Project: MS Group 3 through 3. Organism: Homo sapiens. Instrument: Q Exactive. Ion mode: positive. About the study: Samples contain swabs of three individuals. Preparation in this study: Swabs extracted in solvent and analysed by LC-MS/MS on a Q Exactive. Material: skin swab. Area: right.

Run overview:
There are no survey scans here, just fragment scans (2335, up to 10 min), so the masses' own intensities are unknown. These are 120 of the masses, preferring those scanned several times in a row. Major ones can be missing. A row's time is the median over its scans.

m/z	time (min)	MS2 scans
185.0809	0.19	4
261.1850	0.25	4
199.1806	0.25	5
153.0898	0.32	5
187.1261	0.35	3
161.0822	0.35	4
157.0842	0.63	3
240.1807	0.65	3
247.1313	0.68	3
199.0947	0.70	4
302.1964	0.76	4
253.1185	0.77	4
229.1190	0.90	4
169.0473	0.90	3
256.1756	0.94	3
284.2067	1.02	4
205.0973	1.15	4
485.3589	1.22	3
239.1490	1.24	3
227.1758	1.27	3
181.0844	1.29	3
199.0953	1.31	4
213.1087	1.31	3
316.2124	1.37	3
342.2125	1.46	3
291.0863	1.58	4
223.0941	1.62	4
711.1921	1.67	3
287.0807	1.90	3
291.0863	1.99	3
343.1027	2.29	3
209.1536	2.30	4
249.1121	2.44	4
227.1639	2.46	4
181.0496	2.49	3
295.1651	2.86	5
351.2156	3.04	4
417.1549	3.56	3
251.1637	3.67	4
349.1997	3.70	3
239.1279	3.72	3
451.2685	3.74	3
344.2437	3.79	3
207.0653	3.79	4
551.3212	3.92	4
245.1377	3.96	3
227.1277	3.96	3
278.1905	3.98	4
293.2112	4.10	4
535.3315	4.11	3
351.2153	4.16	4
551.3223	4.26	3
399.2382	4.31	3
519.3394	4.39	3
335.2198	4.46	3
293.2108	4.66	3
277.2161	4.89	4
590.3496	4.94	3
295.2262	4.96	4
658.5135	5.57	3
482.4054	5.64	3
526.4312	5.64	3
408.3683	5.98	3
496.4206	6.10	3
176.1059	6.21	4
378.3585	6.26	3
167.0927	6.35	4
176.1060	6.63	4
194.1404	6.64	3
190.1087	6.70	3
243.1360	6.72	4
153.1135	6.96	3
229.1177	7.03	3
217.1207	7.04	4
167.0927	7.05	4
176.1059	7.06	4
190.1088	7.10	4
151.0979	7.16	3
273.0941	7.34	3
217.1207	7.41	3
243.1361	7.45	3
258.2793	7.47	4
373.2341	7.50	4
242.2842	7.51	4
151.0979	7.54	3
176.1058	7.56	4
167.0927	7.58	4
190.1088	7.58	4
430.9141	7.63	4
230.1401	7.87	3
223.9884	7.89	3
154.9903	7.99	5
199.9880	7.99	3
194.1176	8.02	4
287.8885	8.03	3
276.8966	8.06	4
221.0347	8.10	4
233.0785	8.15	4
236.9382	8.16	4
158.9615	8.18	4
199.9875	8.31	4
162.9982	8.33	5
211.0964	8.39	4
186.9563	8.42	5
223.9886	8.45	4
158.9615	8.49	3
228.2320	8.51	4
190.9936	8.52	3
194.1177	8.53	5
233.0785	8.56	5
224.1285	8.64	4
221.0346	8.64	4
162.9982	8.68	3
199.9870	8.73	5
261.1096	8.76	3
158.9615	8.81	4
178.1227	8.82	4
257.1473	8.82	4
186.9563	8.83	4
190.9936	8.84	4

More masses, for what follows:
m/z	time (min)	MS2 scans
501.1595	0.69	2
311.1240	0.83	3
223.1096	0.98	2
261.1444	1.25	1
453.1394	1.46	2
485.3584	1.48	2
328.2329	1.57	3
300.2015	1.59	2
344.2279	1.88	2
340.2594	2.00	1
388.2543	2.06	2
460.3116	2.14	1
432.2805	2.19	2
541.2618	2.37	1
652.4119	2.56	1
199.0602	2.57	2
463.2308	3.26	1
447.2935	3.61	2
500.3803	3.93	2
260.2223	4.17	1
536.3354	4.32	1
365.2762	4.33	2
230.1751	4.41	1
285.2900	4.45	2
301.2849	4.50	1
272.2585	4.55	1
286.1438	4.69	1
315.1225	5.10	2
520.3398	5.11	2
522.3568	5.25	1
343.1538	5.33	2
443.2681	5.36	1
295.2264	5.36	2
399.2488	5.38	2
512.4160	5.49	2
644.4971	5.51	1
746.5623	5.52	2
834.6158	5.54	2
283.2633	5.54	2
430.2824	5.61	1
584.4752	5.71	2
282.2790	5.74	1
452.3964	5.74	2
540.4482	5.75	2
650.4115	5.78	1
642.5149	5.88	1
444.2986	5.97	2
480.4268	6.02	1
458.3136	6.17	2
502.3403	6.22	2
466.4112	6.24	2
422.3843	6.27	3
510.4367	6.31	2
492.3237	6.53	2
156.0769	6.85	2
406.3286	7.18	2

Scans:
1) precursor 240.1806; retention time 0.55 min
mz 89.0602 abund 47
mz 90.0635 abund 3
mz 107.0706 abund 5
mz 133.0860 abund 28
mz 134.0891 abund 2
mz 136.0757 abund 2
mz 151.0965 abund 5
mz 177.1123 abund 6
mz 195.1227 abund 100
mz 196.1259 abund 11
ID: [M+NH4]+ of C10H22O5, probably 3,6,9,12-Tetraoxatetradecan-1-ol, CCOCCOCCOCCOCCO. Estimated probability 0.73.
Structure candidates for C10H22O5 [M+NH4]+, most likely first: 0.73 3,6,9,12-Tetraoxatetradecan-1-ol, CCOCCOCCOCCOCCO | 0.27 something else
Peak formulas, by exact mass: m/z 195.1227 C8H19O5+ loss of C2H7N | m/z 177.1123 C8H17O4+ | m/z 151.0965 C6H15O4+ (piece *OCCOCCOCCO) | m/z 107.0706 C4H11O3+ (piece *OCCOCCO) | m/z 89.0602 C4H9O2+

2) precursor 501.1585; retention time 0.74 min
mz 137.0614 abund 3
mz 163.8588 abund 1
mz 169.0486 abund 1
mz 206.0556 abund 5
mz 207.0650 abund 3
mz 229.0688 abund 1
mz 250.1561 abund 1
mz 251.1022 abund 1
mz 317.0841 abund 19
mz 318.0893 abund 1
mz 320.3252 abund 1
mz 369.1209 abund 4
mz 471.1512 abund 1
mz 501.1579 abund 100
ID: [M+Na]+ of C20H30O13; a weak lead is COc1cc(OC)c(OC2OC(COC3OCC(O)(CO)C3O)C(O)C(O)C2O)c(OC)c1 or something close to it. Estimated probability 0.51.
Peak formulas, by exact mass: m/z 501.1579 C20H30NaO13+ precursor | m/z 317.0841 C11H18NaO9+ | m/z 229.0688 C8H14NaO6+ | m/z 207.0650 C11H11O4+ | m/z 206.0556 C9H11NaO4+•

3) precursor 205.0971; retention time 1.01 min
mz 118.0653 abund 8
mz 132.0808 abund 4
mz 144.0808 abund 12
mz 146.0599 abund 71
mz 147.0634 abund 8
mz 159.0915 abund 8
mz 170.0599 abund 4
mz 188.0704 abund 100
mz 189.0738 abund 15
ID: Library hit: Tryptophan; C11H12N2O2; [M+H]+; NC(Cc1c[nH]c2ccccc12)C(=O)O. Ambiguous: O=C(O)CNCc1c[nH]c2ccccc12 fits too.
Peak formulas, by exact mass: m/z 188.0704 C11H10NO2+ loss of NH3 | m/z 170.0599 C11H8NO+ loss of H2O + NH3 | m/z 159.0915 C10H11N2+ loss of CH2O2 | m/z 146.0599 C9H8NO+ loss of C2H5NO | m/z 144.0808 C10H10N+ loss of CH3NO2 | m/z 132.0808 C9H10N+ loss of C2H3NO2 | m/z 118.0653 C8H8N+ loss of C3H5NO2

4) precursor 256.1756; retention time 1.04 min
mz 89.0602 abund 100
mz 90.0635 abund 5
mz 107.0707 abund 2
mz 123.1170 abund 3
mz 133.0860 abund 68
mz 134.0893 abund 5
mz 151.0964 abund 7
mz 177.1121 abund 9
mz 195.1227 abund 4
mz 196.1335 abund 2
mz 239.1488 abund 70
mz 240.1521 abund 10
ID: C10H22O6, seen as [M+NH4]+; assigned to pentaethylene glycol, OCCOCCOCCOCCOCCO. Estimated probability 0.91.
Structure candidates for C10H22O6 [M+NH4]+, most likely first: 0.91 pentaethylene glycol, OCCOCCOCCOCCOCCO | 0.09 something else
Peak formulas, by exact mass: m/z 239.1488 C10H23O6+ loss of NH3 | m/z 195.1227 C8H19O5+ (piece *OCCOCCOCCOCCO) | m/z 177.1121 C8H17O4+ (piece *CCOCCOCCOCCO) | m/z 151.0964 C6H15O4+ (piece *OCCOCCOCCO) | m/z 133.0860 C6H13O3+ (piece *CCOCCOCCO) | m/z 89.0602 C4H9O2+ (piece *CCOCCO)

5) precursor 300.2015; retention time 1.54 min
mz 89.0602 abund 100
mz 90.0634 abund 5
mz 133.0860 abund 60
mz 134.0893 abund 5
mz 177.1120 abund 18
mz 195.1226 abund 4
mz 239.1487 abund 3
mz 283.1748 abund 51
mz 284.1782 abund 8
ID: C12H26O7, seen as [M+NH4]+; assigned to Hexaethylene glycol, OCCOCCOCCOCCOCCOCCO. Estimated probability 0.94.
Structure candidates for C12H26O7 [M+NH4]+, most likely first: 0.94 Hexaethylene glycol, OCCOCCOCCOCCOCCOCCO | 0.06 something else
Peak formulas, by exact mass: m/z 283.1748 C12H27O7+ loss of NH3 | m/z 195.1226 C8H19O5+ (piece *OCCOCCOCCOCCO) | m/z 133.0860 C6H13O3+ (piece *CCOCCOCCO) | m/z 89.0602 C4H9O2+ (piece *CCOCCO)

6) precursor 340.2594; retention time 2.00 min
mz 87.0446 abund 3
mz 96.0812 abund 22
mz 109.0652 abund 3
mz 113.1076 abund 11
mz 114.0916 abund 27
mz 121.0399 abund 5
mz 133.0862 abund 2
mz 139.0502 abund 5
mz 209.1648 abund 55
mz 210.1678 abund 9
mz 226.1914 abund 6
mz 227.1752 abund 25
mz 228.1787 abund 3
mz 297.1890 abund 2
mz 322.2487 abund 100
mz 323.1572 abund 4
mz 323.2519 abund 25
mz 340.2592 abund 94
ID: Tentatively O=C1CCCCCNC(=O)CCCCCNC(=O)CCCCCN1 (C18H33N3O3, [M+H]+). Estimated probability 0.52.
Structure candidates, most likely first: 0.52 O=C1CCCCCNC(=O)CCCCCNC(=O)CCCCCN1 as [M+H]+ | 0.04 6-[6-(6-aminohexanoylamino)hexanoylamino]hexanoic acid, NCCCCCC(=O)NCCCCCC(=O)NCCCCCC(=O)O as [M+H-H2O]+ | 0.44 something else
Peak formulas, by exact mass: m/z 340.2592 C18H34N3O3+ precursor | m/z 322.2487 C18H32N3O2+ loss of H2O | m/z 227.1752 C12H23N2O2+ | m/z 226.1914 C12H24N3O+ | m/z 209.1648 C12H21N2O+ | m/z 139.0502 C6H7N2O2+ | m/z 121.0399 C6H5N2O+ | m/z 114.0916 C6H12NO+ | m/z 113.1076 C6H13N2+ | m/z 96.0812 C6H10N+

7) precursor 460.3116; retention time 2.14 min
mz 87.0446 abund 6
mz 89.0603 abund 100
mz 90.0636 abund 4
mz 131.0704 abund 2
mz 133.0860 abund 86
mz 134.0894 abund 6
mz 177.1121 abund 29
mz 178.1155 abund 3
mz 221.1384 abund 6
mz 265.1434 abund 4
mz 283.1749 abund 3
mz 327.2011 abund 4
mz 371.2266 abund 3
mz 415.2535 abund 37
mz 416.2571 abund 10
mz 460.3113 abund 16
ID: Tentatively PEG-10EO, CCOCCOCCOCCOCCOCCOCCOCCOCCOCCO (C20H42O10, [M+NH4]+). Estimated probability 0.55.
Structure candidates for C20H42O10 [M+NH4]+, most likely first: 0.55 PEG-10EO, CCOCCOCCOCCOCCOCCOCCOCCOCCOCCO | 0.45 something else
Peak formulas, by exact mass: m/z 460.3113 C20H46NO10+ precursor | m/z 415.2535 C18H39O10+ loss of C2H7N | m/z 221.1384 C10H21O5+ | m/z 177.1121 C8H17O4+ | m/z 133.0860 C6H13O3+ | m/z 89.0603 C4H9O2+ | m/z 87.0446 C4H7O2+

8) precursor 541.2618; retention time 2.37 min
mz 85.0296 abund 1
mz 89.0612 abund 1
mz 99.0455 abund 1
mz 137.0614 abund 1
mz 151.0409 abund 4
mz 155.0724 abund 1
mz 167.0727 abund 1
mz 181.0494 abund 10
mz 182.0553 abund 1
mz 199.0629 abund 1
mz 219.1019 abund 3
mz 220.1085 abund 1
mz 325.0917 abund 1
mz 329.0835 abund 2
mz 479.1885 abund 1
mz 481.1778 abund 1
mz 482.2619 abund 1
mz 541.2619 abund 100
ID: [M+K]+ of C22H46O12, probably undecaethylene glycol, OCCOCCOCCOCCOCCOCCOCCOCCOCCOCCOCCO. Another ion of the same compound would help confirm this. Estimated probability 0.86.
Peak formulas, by exact mass: m/z 541.2619 C22H46KO12+ precursor | m/z 479.1885 C19H36KO11+ | m/z 325.0917 C10H22KO9+ | m/z 219.1019 C13H15O3+ | m/z 181.0494 C9H9O4+

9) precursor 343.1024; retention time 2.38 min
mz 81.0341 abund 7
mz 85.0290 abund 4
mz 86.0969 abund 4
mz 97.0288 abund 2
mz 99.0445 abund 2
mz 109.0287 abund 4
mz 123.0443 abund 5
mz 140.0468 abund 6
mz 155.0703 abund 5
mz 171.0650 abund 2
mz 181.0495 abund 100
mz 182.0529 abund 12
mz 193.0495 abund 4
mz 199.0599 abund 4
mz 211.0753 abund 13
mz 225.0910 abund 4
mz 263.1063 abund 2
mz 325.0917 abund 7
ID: [M+H-H2O]+ of C15H20O10; a weak lead is COc1cc(C(=O)OCC2OC(O)C(O)C(O)C2O)cc(OC)c1O or something close to it. Estimated probability 0.52.
Structure candidates for C15H20O10 [M+H-H2O]+, most likely first: 0.38 COc1cc(C(=O)OCC2OC(O)C(O)C(O)C2O)cc(OC)c1O | 0.06 Benzoic acid + 1O, 2MeO, O-Hex, COc1cc(C(=O)OC2OC(CO)C(O)C(O)C2O)cc(OC)c1O | 0.56 something else
Peak formulas, by exact mass: m/z 325.0917 C15H17O8+ loss of H2O | m/z 211.0753 C14H11O2+ | m/z 199.0599 C9H11O5+ | m/z 181.0495 C9H9O4+ | m/z 155.0703 C8H11O3+ | m/z 123.0443 C7H7O2+ | m/z 81.0341 C5H5O+

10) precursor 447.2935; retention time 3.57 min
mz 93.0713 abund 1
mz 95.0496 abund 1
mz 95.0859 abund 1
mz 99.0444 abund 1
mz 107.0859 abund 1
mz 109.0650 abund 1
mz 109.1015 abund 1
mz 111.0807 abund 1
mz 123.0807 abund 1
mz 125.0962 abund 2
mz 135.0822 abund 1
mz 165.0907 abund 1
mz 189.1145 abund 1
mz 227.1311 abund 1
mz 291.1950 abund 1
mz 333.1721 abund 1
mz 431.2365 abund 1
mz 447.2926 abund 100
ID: Likely PPG (7), CC(O)COC(C)COC(C)COC(C)COC(C)COC(C)COC(C)CO or a close isomer (C21H44O8, [M+Na]+). Another ion of the same compound would help confirm this. Estimated probability 0.75.
Peak formulas, by exact mass: m/z 447.2926 C21H44NaO8+ precursor | m/z 291.1950 C18H27O3+ | m/z 165.0907 C10H13O2+ | m/z 111.0807 C7H11O+ | m/z 109.1015 C8H13+ | m/z 109.0650 C7H9O+ | m/z 107.0859 C8H11+ | m/z 99.0444 C5H7O2+ | m/z 95.0859 C7H11+ | m/z 95.0496 C6H7O+

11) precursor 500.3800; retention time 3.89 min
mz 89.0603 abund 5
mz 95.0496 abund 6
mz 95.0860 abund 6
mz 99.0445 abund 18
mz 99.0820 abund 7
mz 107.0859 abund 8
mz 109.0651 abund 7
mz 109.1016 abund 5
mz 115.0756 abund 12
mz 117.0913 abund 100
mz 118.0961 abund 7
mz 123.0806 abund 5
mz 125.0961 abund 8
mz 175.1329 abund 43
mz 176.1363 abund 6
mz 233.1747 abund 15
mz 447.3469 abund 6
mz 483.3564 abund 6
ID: [M+NH4]+ of C24H50O9, probably PPG (8), CC(O)COC(C)COC(C)COC(C)COC(C)COC(C)COC(C)COC(C)CO. Estimated probability 0.71.
Structure candidates for C24H50O9 [M+NH4]+, most likely first: 0.71 PPG (8), CC(O)COC(C)COC(C)COC(C)COC(C)COC(C)COC(C)COC(C)CO | 0.05 OCCCOCCCOCCCOCCCOCCCOCCCOCCCOCCCO | 0.04 CC(O)COC(C)COC(C)COC(C)COCC(C)OCC(C)OCC(C)OCC(C)O | 0.20 something else
Peak formulas, by exact mass: m/z 233.1747 C12H25O4+ | m/z 175.1329 C9H19O3+ | m/z 117.0913 C6H13O2+ | m/z 115.0756 C6H11O2+ | m/z 109.1016 C8H13+ | m/z 109.0651 C7H9O+ | m/z 107.0859 C8H11+ | m/z 99.0445 C5H7O2+ | m/z 95.0860 C7H11+ | m/z 95.0496 C6H7O+ | m/z 89.0603 C4H9O2+ (piece *COC(C)CO)

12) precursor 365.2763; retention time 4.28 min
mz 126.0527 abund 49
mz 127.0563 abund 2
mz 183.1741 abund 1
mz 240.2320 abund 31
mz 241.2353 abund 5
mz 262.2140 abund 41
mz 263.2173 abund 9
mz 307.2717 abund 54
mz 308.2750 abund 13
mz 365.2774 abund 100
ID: Lauramidopropyl betaine, CCCCCCCCCCCC(=O)NCCC[N+](C)(C)CC(=O)[O-] or a close isomer (C19H38N2O3, [M+Na]+). Estimated probability 0.93. Likely class: Carboxylic acids and derivatives.
Peak formulas, by exact mass: m/z 365.2774 C19H38N2NaO3+ precursor | m/z 307.2717 C17H36N2NaO+ loss of C2H2O2 | m/z 262.2140 C15H29NNaO+ | m/z 240.2320 C15H30NO+ | m/z 126.0527 C4H9NNaO2+

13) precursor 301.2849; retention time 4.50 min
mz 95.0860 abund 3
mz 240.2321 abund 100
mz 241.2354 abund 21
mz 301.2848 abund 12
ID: Likely lauramidopropyl dimethylamine oxide, CCCCCCCCCCCC(=O)NCCC[N+](C)(C)[O-] or a close isomer (C17H36N2O2, [M+H]+). Estimated probability 0.76.
Peak formulas, by exact mass: m/z 301.2848 C17H37N2O2+ precursor | m/z 240.2321 C15H30NO+ loss of C2H7NO

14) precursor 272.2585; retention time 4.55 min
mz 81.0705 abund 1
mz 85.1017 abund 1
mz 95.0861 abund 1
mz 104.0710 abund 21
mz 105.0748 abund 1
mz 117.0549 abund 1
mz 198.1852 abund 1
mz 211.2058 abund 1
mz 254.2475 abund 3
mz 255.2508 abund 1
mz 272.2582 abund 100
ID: Likely 2-(Dodecyldimethylammonio)acetate, CCCCCCCCCCCC[N+](C)(C)CC(=O)[O-] or a close isomer (C16H33NO2, [M+H]+). Estimated probability 0.77.
Peak formulas, by exact mass: m/z 272.2582 C16H34NO2+ precursor | m/z 254.2475 C16H32NO+ loss of H2O | m/z 211.2058 C14H27O+ loss of C2H7NO | m/z 198.1852 C12H24NO+ loss of C4H10O | m/z 104.0710 C4H10NO2+ | m/z 85.1017 C6H13+

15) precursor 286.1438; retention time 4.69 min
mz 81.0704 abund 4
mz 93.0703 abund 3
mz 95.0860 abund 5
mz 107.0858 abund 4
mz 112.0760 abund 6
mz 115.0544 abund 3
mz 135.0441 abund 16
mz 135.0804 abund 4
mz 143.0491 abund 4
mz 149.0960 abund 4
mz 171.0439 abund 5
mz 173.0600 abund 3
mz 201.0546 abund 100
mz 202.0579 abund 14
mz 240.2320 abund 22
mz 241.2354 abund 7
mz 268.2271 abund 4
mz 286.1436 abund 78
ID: C17H19NO3, [M+H]+: Piperine or an isomer (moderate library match). O=C(C=CC=Cc1ccc2c(c1)OCO2)N1CCCCC1.
Peak formulas, by exact mass: m/z 286.1436 C17H20NO3+ precursor | m/z 201.0546 C12H9O3+ loss of C5H11N | m/z 173.0600 C11H9O2+ | m/z 171.0439 C11H7O2+ | m/z 143.0491 C10H7O+ | m/z 135.0441 C8H7O2+ | m/z 115.0544 C9H7+ | m/z 112.0760 C6H10NO+

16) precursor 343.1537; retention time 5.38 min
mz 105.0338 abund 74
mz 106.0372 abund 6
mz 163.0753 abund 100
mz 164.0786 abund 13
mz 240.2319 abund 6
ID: Tentatively Di(propylene glycol) dibenzoate, CC(COCC(C)OC(=O)c1ccccc1)OC(=O)c1ccccc1 (C20H22O5, [M+H]+). Estimated probability 0.61.
Structure candidates for C20H22O5 [M+H]+, most likely first: 0.61 Di(propylene glycol) dibenzoate, CC(COCC(C)OC(=O)c1ccccc1)OC(=O)c1ccccc1 | 0.11 2-(2-benzoyloxypropoxy)propyl benzoate, CC(COC(=O)c1ccccc1)OCC(C)OC(=O)c1ccccc1 | 0.10 3-(3-benzoyloxypropoxy)propyl benzoate, O=C(OCCCOCCCOC(=O)c1ccccc1)c1ccccc1 | 0.09 2-(1-benzoyloxypropan-2-yloxy)propyl benzoate, CC(COC(=O)c1ccccc1)OC(C)COC(=O)c1ccccc1 | 0.09 something else
Peak formulas, by exact mass: m/z 163.0753 C10H11O2+ | m/z 105.0338 C7H5O+

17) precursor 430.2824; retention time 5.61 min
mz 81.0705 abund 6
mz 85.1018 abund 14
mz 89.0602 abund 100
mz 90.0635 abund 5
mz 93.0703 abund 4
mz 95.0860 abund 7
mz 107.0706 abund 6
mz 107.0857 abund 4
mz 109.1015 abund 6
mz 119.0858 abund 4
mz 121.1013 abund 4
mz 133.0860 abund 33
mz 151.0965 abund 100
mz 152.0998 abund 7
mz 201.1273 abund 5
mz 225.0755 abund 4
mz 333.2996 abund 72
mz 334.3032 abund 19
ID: [M+NH4]+ of C19H40O7S; a weak lead is 2-[2-(2-tridecoxyethoxy)ethoxy]ethyl hydrogen sulfate, CCCCCCCCCCCCCOCCOCCOCCOS(=O)(=O)O or something close to it. This scan alone may not settle the call. Estimated probability 0.64.
Peak formulas, by exact mass: m/z 333.2996 C19H41O4+ loss of H3NO3S | m/z 201.1273 C14H17O+ | m/z 151.0965 C6H15O4+ | m/z 133.0860 C6H13O3+ | m/z 121.1013 C9H13+ | m/z 109.1015 C8H13+ | m/z 107.0857 C8H11+ | m/z 107.0706 C4H11O3+ | m/z 95.0860 C7H11+ | m/z 89.0602 C4H9O2+ | m/z 85.1018 C6H13+ | m/z 81.0705 C6H9+

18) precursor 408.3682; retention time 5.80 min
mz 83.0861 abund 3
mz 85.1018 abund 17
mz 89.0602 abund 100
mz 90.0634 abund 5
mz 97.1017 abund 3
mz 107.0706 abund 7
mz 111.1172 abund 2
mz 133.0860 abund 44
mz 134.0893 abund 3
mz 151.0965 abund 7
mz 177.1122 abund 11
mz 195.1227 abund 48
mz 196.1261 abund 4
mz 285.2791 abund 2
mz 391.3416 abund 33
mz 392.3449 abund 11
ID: [M+NH4]+ of C22H46O5; a weak lead is 2-[2-[2-(2-tetradecoxyethoxy)ethoxy]ethoxy]ethanol, CCCCCCCCCCCCCCOCCOCCOCCOCCO or something close to it. Estimated probability 0.69. Likely class: Organooxygen compounds.
Peak formulas, by exact mass: m/z 391.3416 C22H47O5+ loss of NH3 | m/z 195.1227 C8H19O5+ | m/z 151.0965 C6H15O4+ | m/z 107.0706 C4H11O3+ | m/z 85.1018 C6H13+

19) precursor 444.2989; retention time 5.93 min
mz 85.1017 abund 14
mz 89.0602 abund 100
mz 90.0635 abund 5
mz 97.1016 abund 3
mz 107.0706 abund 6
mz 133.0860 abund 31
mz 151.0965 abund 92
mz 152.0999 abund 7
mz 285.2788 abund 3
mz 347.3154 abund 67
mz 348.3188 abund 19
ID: Likely 2-[2-(2-tetradecoxyethoxy)ethoxy]ethyl hydrogen sulfate, CCCCCCCCCCCCCCOCCOCCOCCOS(=O)(=O)O or a close isomer (C20H42O7S, [M+NH4]+). Estimated probability 0.72.
Peak formulas, by exact mass: m/z 347.3154 C20H43O4+ loss of H3NO3S | m/z 151.0965 C6H15O4+ | m/z 133.0860 C6H13O3+ | m/z 107.0706 C4H11O3+ | m/z 89.0602 C4H9O2+ | m/z 85.1017 C6H13+

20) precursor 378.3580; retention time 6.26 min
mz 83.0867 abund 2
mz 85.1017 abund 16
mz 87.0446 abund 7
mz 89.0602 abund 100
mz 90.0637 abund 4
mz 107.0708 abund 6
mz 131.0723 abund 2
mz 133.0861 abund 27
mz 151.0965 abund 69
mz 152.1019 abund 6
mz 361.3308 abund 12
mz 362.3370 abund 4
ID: [M+NH4]+ of C21H44O4; a weak lead is 2-[2-(2-pentadecoxyethoxy)ethoxy]ethanol, CCCCCCCCCCCCCCCOCCOCCOCCO or something close to it. Estimated probability 0.66. Likely class: Organooxygen compounds.
Peak formulas, by exact mass: m/z 361.3308 C21H45O4+ loss of NH3 | m/z 151.0965 C6H15O4+ | m/z 107.0708 C4H11O3+ | m/z 87.0446 C4H7O2+ | m/z 85.1017 C6H13+

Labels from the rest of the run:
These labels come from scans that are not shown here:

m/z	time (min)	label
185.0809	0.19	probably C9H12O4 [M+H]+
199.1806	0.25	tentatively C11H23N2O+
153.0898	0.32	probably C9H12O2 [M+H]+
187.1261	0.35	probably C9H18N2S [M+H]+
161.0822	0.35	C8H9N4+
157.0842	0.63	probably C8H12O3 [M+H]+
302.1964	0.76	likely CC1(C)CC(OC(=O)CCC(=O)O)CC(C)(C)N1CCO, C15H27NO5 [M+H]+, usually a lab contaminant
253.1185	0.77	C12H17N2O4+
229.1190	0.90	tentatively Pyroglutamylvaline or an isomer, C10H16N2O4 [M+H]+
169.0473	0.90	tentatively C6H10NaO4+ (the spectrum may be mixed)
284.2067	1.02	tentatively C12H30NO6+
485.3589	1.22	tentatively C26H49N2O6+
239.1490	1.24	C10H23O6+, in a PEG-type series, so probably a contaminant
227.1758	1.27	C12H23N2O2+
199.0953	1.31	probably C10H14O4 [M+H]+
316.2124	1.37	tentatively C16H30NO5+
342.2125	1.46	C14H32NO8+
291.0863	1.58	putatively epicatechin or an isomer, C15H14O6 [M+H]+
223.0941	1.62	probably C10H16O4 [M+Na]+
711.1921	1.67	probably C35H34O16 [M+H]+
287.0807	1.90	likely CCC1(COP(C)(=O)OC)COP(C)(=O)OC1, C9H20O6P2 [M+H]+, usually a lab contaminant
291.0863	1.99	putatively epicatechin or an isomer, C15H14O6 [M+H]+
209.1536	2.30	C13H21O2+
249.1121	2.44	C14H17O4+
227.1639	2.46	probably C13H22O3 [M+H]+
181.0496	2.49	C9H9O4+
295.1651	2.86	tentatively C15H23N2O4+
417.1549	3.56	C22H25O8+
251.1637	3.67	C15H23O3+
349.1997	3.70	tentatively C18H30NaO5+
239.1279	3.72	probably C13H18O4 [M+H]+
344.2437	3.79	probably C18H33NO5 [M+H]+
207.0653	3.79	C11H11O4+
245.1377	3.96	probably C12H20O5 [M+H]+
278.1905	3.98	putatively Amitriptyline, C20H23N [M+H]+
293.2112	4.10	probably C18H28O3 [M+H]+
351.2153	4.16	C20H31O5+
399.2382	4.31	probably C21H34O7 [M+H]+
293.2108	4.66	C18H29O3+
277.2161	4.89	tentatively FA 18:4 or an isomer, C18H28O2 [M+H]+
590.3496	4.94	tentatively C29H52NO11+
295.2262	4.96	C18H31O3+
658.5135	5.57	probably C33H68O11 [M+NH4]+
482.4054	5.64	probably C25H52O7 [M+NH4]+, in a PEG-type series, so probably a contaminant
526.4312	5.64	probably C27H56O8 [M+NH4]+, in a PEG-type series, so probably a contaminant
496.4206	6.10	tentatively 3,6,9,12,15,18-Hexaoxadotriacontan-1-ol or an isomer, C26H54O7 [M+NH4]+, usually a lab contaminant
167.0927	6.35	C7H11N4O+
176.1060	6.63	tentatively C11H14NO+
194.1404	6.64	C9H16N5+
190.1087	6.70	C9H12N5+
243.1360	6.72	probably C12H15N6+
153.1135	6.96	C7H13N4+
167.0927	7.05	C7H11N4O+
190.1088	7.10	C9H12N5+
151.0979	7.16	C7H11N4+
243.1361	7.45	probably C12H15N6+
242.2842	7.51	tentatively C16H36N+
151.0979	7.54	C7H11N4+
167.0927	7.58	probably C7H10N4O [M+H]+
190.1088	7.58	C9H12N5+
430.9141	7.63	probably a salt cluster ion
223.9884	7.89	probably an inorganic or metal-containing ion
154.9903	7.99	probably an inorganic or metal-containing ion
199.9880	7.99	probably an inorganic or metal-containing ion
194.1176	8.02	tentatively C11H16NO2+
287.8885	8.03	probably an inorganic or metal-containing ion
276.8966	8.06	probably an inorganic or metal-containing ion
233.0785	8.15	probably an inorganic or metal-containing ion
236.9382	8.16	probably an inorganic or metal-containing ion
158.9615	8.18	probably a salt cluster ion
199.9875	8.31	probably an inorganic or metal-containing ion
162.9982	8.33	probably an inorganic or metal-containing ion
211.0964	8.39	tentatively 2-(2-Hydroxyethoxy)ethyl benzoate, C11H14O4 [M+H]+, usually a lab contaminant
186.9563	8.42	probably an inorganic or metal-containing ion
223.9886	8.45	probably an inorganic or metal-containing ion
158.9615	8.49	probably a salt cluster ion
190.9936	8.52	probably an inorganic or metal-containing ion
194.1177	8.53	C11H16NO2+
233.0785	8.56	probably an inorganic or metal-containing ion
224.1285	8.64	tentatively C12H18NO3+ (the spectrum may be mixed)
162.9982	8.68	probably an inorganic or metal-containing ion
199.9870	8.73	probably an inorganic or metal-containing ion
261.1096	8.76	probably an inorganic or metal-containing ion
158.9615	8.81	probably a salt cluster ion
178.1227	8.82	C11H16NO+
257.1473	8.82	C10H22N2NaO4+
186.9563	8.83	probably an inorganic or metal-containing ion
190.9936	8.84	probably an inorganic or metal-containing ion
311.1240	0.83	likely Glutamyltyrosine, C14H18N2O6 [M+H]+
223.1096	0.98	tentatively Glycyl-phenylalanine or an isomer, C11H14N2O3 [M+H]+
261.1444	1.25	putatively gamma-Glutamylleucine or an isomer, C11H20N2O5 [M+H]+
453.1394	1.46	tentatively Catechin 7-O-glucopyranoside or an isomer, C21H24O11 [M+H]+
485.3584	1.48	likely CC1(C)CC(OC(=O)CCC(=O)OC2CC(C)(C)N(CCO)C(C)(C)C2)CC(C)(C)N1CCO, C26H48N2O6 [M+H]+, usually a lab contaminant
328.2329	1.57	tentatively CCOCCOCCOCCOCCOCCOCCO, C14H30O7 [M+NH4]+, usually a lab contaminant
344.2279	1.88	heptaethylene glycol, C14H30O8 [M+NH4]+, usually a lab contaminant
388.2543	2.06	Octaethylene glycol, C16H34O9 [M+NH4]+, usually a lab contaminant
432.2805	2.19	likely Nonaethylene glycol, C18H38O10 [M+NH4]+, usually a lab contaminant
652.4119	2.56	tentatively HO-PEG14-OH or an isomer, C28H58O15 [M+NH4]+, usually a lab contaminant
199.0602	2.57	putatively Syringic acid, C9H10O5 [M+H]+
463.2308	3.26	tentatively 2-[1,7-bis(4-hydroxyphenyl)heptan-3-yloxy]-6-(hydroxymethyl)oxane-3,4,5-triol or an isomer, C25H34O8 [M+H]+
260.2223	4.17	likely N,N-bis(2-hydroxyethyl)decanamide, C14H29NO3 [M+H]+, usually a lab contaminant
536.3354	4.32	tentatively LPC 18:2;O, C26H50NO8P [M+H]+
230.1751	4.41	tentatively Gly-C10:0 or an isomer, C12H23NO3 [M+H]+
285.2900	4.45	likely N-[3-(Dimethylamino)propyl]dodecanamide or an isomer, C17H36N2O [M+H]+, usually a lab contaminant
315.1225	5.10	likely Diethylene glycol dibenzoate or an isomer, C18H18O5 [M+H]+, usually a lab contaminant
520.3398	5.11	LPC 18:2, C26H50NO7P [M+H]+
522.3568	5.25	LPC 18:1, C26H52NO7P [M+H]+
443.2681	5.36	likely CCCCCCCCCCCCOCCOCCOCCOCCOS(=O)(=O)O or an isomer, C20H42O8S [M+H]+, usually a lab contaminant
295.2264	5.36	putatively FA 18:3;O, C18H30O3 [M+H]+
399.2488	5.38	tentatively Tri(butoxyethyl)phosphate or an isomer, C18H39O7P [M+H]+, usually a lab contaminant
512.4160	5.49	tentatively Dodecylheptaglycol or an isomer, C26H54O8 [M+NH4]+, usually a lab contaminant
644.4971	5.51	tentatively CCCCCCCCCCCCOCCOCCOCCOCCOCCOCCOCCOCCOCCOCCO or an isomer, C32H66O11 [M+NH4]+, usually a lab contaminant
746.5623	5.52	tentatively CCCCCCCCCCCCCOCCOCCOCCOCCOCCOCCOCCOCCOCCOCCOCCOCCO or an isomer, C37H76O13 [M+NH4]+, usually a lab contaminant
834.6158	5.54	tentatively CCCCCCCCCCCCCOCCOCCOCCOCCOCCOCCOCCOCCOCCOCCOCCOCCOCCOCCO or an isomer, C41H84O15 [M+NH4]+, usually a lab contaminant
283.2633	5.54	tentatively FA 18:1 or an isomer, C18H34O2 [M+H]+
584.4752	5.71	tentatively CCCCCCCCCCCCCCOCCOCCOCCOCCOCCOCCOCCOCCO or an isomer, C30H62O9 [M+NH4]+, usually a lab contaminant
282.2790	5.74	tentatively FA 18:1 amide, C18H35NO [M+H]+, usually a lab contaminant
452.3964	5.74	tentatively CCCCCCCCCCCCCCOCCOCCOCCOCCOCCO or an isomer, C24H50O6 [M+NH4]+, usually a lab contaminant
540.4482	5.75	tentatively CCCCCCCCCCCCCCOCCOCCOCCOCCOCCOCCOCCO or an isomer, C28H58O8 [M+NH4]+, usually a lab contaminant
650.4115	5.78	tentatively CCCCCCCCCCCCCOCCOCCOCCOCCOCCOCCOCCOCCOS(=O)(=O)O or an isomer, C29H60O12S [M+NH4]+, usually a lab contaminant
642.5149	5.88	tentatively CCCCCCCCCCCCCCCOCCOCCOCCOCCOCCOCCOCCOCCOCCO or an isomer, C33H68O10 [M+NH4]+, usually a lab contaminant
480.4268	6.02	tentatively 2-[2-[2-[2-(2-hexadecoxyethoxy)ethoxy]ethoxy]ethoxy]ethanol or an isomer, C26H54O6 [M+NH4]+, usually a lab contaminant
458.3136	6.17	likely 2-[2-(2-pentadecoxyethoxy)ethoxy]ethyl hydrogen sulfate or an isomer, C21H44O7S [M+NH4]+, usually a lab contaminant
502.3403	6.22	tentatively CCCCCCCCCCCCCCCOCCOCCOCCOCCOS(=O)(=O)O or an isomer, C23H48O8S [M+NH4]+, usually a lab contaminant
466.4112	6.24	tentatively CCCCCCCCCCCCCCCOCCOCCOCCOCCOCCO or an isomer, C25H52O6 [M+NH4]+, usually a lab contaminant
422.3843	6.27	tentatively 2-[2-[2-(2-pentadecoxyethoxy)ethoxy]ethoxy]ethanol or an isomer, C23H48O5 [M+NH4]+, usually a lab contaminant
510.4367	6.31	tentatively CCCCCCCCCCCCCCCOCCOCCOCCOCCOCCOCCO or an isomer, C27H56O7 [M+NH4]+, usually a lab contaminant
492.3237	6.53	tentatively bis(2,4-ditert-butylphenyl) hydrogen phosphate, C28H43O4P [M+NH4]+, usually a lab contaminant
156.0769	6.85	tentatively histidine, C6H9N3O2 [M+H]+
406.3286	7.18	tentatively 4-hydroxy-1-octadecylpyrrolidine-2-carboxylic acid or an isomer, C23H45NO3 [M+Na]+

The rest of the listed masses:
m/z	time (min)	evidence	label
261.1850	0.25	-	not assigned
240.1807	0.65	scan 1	likely 3,6,9,12-Tetraoxatetradecan-1-ol, C10H22O5 [M+NH4]+, usually a lab contaminant
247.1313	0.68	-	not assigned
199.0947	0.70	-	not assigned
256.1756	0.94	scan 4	pentaethylene glycol, C10H22O6 [M+NH4]+, usually a lab contaminant
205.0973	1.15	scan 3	putatively Tryptophan or an isomer, C11H12N2O2 [M+H]+
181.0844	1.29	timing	probably [M+H-H2O]+ of the molecule that gives 199.0953 (C10H14O4)
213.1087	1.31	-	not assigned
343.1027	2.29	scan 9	tentatively COc1cc(C(=O)OCC2OC(O)C(O)C(O)C2O)cc(OC)c1O or an isomer, C15H20O10 [M+H-H2O]+
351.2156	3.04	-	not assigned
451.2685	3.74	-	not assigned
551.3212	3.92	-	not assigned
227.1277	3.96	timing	probably [M+H-H2O]+ of the molecule that gives 245.1377 (C12H20O5)
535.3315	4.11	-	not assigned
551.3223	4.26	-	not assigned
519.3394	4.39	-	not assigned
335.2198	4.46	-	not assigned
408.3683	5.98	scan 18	tentatively 2-[2-[2-(2-tetradecoxyethoxy)ethoxy]ethoxy]ethanol or an isomer, C22H46O5 [M+NH4]+, usually a lab contaminant
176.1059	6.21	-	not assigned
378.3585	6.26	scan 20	tentatively 2-[2-(2-pentadecoxyethoxy)ethoxy]ethanol or an isomer, C21H44O4 [M+NH4]+, usually a lab contaminant
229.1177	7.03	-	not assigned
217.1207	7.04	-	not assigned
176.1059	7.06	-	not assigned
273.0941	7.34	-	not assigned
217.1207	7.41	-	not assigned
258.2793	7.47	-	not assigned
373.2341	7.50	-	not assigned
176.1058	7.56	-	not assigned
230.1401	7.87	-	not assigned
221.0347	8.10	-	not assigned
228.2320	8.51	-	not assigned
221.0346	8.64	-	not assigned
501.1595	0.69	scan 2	tentatively COc1cc(OC)c(OC2OC(COC3OCC(O)(CO)C3O)C(O)C(O)C2O)c(OC)c1 or an isomer, C20H30O13 [M+Na]+
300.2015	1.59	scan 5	Hexaethylene glycol, C12H26O7 [M+NH4]+, usually a lab contaminant
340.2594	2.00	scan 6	tentatively O=C1CCCCCNC(=O)CCCCCNC(=O)CCCCCN1, C18H33N3O3 [M+H]+, usually a lab contaminant
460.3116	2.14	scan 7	tentatively PEG-10EO, C20H42O10 [M+NH4]+, usually a lab contaminant
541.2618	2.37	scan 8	likely undecaethylene glycol, C22H46O12 [M+K]+, usually a lab contaminant
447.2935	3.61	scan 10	likely PPG (7) or an isomer, C21H44O8 [M+Na]+, usually a lab contaminant
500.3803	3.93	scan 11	likely PPG (8), C24H50O9 [M+NH4]+, usually a lab contaminant
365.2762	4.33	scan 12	Lauramidopropyl betaine or an isomer, C19H38N2O3 [M+Na]+, usually a lab contaminant
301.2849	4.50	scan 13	likely lauramidopropyl dimethylamine oxide or an isomer, C17H36N2O2 [M+H]+, usually a lab contaminant
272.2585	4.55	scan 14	likely 2-(Dodecyldimethylammonio)acetate or an isomer, C16H33NO2 [M+H]+, usually a lab contaminant
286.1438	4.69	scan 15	tentatively Piperine or an isomer, C17H19NO3 [M+H]+
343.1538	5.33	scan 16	tentatively Di(propylene glycol) dibenzoate, C20H22O5 [M+H]+, usually a lab contaminant
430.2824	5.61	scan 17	tentatively 2-[2-(2-tridecoxyethoxy)ethoxy]ethyl hydrogen sulfate or an isomer, C19H40O7S [M+NH4]+, usually a lab contaminant
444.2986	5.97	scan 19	likely 2-[2-(2-tetradecoxyethoxy)ethoxy]ethyl hydrogen sulfate or an isomer, C20H42O7S [M+NH4]+, usually a lab contaminant

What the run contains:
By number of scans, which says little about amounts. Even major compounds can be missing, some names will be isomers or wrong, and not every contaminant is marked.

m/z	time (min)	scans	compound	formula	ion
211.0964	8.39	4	tentatively 2-(2-Hydroxyethoxy)ethyl benzoate, usually a lab contaminant	C11H14O4	[M+H]+
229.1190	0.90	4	tentatively Pyroglutamylvaline or an isomer	C10H16N2O4	[M+H]+
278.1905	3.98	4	putatively Amitriptyline	C20H23N	[M+H]+
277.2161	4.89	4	tentatively FA 18:4 or an isomer	C18H28O2	[M+H]+
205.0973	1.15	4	putatively Tryptophan or an isomer	C11H12N2O2	[M+H]+
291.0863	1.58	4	putatively epicatechin or an isomer	C15H14O6	[M+H]+
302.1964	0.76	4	likely CC1(C)CC(OC(=O)CCC(=O)O)CC(C)(C)N1CCO, usually a lab contaminant	C15H27NO5	[M+H]+
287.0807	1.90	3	likely CCC1(COP(C)(=O)OC)COP(C)(=O)OC1, usually a lab contaminant	C9H20O6P2	[M+H]+
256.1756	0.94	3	pentaethylene glycol, usually a lab contaminant	C10H22O6	[M+NH4]+
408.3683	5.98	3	tentatively 2-[2-[2-(2-tetradecoxyethoxy)ethoxy]ethoxy]ethanol or an isomer, usually a lab contaminant	C22H46O5	[M+NH4]+
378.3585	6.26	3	tentatively 2-[2-(2-pentadecoxyethoxy)ethoxy]ethanol or an isomer, usually a lab contaminant	C21H44O4	[M+NH4]+
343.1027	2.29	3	tentatively COc1cc(C(=O)OCC2OC(O)C(O)C(O)C2O)cc(OC)c1O or an isomer	C15H20O10	[M+H-H2O]+
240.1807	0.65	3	likely 3,6,9,12-Tetraoxatetradecan-1-ol, usually a lab contaminant	C10H22O5	[M+NH4]+
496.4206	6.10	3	tentatively 3,6,9,12,15,18-Hexaoxadotriacontan-1-ol or an isomer, usually a lab contaminant	C26H54O7	[M+NH4]+
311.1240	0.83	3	likely Glutamyltyrosine	C14H18N2O6	[M+H]+
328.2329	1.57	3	tentatively CCOCCOCCOCCOCCOCCOCCO, usually a lab contaminant	C14H30O7	[M+NH4]+
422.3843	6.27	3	tentatively 2-[2-[2-(2-pentadecoxyethoxy)ethoxy]ethoxy]ethanol or an isomer, usually a lab contaminant	C23H48O5	[M+NH4]+
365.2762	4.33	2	Lauramidopropyl betaine or an isomer, usually a lab contaminant	C19H38N2O3	[M+Na]+
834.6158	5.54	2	tentatively CCCCCCCCCCCCCOCCOCCOCCOCCOCCOCCOCCOCCOCCOCCOCCOCCOCCOCCO or an isomer, usually a lab contaminant	C41H84O15	[M+NH4]+
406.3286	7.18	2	tentatively 4-hydroxy-1-octadecylpyrrolidine-2-carboxylic acid or an isomer	C23H45NO3	[M+Na]+
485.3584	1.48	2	likely CC1(C)CC(OC(=O)CCC(=O)OC2CC(C)(C)N(CCO)C(C)(C)C2)CC(C)(C)N1CCO, usually a lab contaminant	C26H48N2O6	[M+H]+
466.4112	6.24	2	tentatively CCCCCCCCCCCCCCCOCCOCCOCCOCCOCCO or an isomer, usually a lab contaminant	C25H52O6	[M+NH4]+
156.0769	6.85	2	tentatively histidine	C6H9N3O2	[M+H]+
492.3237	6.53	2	tentatively bis(2,4-ditert-butylphenyl) hydrogen phosphate, usually a lab contaminant	C28H43O4P	[M+NH4]+
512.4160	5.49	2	tentatively Dodecylheptaglycol or an isomer, usually a lab contaminant	C26H54O8	[M+NH4]+
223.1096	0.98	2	tentatively Glycyl-phenylalanine or an isomer	C11H14N2O3	[M+H]+
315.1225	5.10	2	likely Diethylene glycol dibenzoate or an isomer, usually a lab contaminant	C18H18O5	[M+H]+
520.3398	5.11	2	LPC 18:2	C26H50NO7P	[M+H]+
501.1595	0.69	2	tentatively COc1cc(OC)c(OC2OC(COC3OCC(O)(CO)C3O)C(O)C(O)C2O)c(OC)c1 or an isomer	C20H30O13	[M+Na]+
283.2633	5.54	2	tentatively FA 18:1 or an isomer	C18H34O2	[M+H]+
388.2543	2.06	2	Octaethylene glycol, usually a lab contaminant	C16H34O9	[M+NH4]+
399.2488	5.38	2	tentatively Tri(butoxyethyl)phosphate or an isomer, usually a lab contaminant	C18H39O7P	[M+H]+
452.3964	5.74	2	tentatively CCCCCCCCCCCCCCOCCOCCOCCOCCOCCO or an isomer, usually a lab contaminant	C24H50O6	[M+NH4]+
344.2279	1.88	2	heptaethylene glycol, usually a lab contaminant	C14H30O8	[M+NH4]+
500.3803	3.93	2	likely PPG (8), usually a lab contaminant	C24H50O9	[M+NH4]+
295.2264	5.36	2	putatively FA 18:3;O	C18H30O3	[M+H]+
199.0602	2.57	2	putatively Syringic acid	C9H10O5	[M+H]+
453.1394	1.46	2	tentatively Catechin 7-O-glucopyranoside or an isomer	C21H24O11	[M+H]+
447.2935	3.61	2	likely PPG (7) or an isomer, usually a lab contaminant	C21H44O8	[M+Na]+
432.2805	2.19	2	likely Nonaethylene glycol, usually a lab contaminant	C18H38O10	[M+NH4]+
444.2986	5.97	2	likely 2-[2-(2-tetradecoxyethoxy)ethoxy]ethyl hydrogen sulfate or an isomer, usually a lab contaminant	C20H42O7S	[M+NH4]+
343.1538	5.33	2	tentatively Di(propylene glycol) dibenzoate, usually a lab contaminant	C20H22O5	[M+H]+
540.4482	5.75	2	tentatively CCCCCCCCCCCCCCOCCOCCOCCOCCOCCOCCOCCO or an isomer, usually a lab contaminant	C28H58O8	[M+NH4]+
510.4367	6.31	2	tentatively CCCCCCCCCCCCCCCOCCOCCOCCOCCOCCOCCO or an isomer, usually a lab contaminant	C27H56O7	[M+NH4]+
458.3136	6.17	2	likely 2-[2-(2-pentadecoxyethoxy)ethoxy]ethyl hydrogen sulfate or an isomer, usually a lab contaminant	C21H44O7S	[M+NH4]+
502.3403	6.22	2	tentatively CCCCCCCCCCCCCCCOCCOCCOCCOCCOS(=O)(=O)O or an isomer, usually a lab contaminant	C23H48O8S	[M+NH4]+
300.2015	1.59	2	Hexaethylene glycol, usually a lab contaminant	C12H26O7	[M+NH4]+
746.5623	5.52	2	tentatively CCCCCCCCCCCCCOCCOCCOCCOCCOCCOCCOCCOCCOCCOCCOCCOCCO or an isomer, usually a lab contaminant	C37H76O13	[M+NH4]+
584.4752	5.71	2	tentatively CCCCCCCCCCCCCCOCCOCCOCCOCCOCCOCCOCCOCCO or an isomer, usually a lab contaminant	C30H62O9	[M+NH4]+
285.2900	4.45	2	likely N-[3-(Dimethylamino)propyl]dodecanamide or an isomer, usually a lab contaminant	C17H36N2O	[M+H]+
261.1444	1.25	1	putatively gamma-Glutamylleucine or an isomer	C11H20N2O5	[M+H]+
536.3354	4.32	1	tentatively LPC 18:2;O	C26H50NO8P	[M+H]+
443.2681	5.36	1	likely CCCCCCCCCCCCOCCOCCOCCOCCOS(=O)(=O)O or an isomer, usually a lab contaminant	C20H42O8S	[M+H]+
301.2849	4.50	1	likely lauramidopropyl dimethylamine oxide or an isomer, usually a lab contaminant	C17H36N2O2	[M+H]+
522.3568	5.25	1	LPC 18:1	C26H52NO7P	[M+H]+
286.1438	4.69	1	tentatively Piperine or an isomer	C17H19NO3	[M+H]+
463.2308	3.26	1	tentatively 2-[1,7-bis(4-hydroxyphenyl)heptan-3-yloxy]-6-(hydroxymethyl)oxane-3,4,5-triol or an isomer	C25H34O8	[M+H]+
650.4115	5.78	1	tentatively CCCCCCCCCCCCCOCCOCCOCCOCCOCCOCCOCCOCCOS(=O)(=O)O or an isomer, usually a lab contaminant	C29H60O12S	[M+NH4]+
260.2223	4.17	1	likely N,N-bis(2-hydroxyethyl)decanamide, usually a lab contaminant	C14H29NO3	[M+H]+
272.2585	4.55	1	likely 2-(Dodecyldimethylammonio)acetate or an isomer, usually a lab contaminant	C16H33NO2	[M+H]+
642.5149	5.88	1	tentatively CCCCCCCCCCCCCCCOCCOCCOCCOCCOCCOCCOCCOCCOCCO or an isomer, usually a lab contaminant	C33H68O10	[M+NH4]+
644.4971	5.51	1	tentatively CCCCCCCCCCCCOCCOCCOCCOCCOCCOCCOCCOCCOCCOCCO or an isomer, usually a lab contaminant	C32H66O11	[M+NH4]+
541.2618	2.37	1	likely undecaethylene glycol, usually a lab contaminant	C22H46O12	[M+K]+
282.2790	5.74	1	tentatively FA 18:1 amide, usually a lab contaminant	C18H35NO	[M+H]+
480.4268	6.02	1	tentatively 2-[2-[2-[2-(2-hexadecoxyethoxy)ethoxy]ethoxy]ethoxy]ethanol or an isomer, usually a lab contaminant	C26H54O6	[M+NH4]+
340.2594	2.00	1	tentatively O=C1CCCCCNC(=O)CCCCCNC(=O)CCCCCN1, usually a lab contaminant	C18H33N3O3	[M+H]+
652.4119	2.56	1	tentatively HO-PEG14-OH or an isomer, usually a lab contaminant	C28H58O15	[M+NH4]+
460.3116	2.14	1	tentatively PEG-10EO, usually a lab contaminant	C20H42O10	[M+NH4]+
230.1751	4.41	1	tentatively Gly-C10:0 or an isomer	C12H23NO3	[M+H]+
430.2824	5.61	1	tentatively 2-[2-(2-tridecoxyethoxy)ethoxy]ethyl hydrogen sulfate or an isomer, usually a lab contaminant	C19H40O7S	[M+NH4]+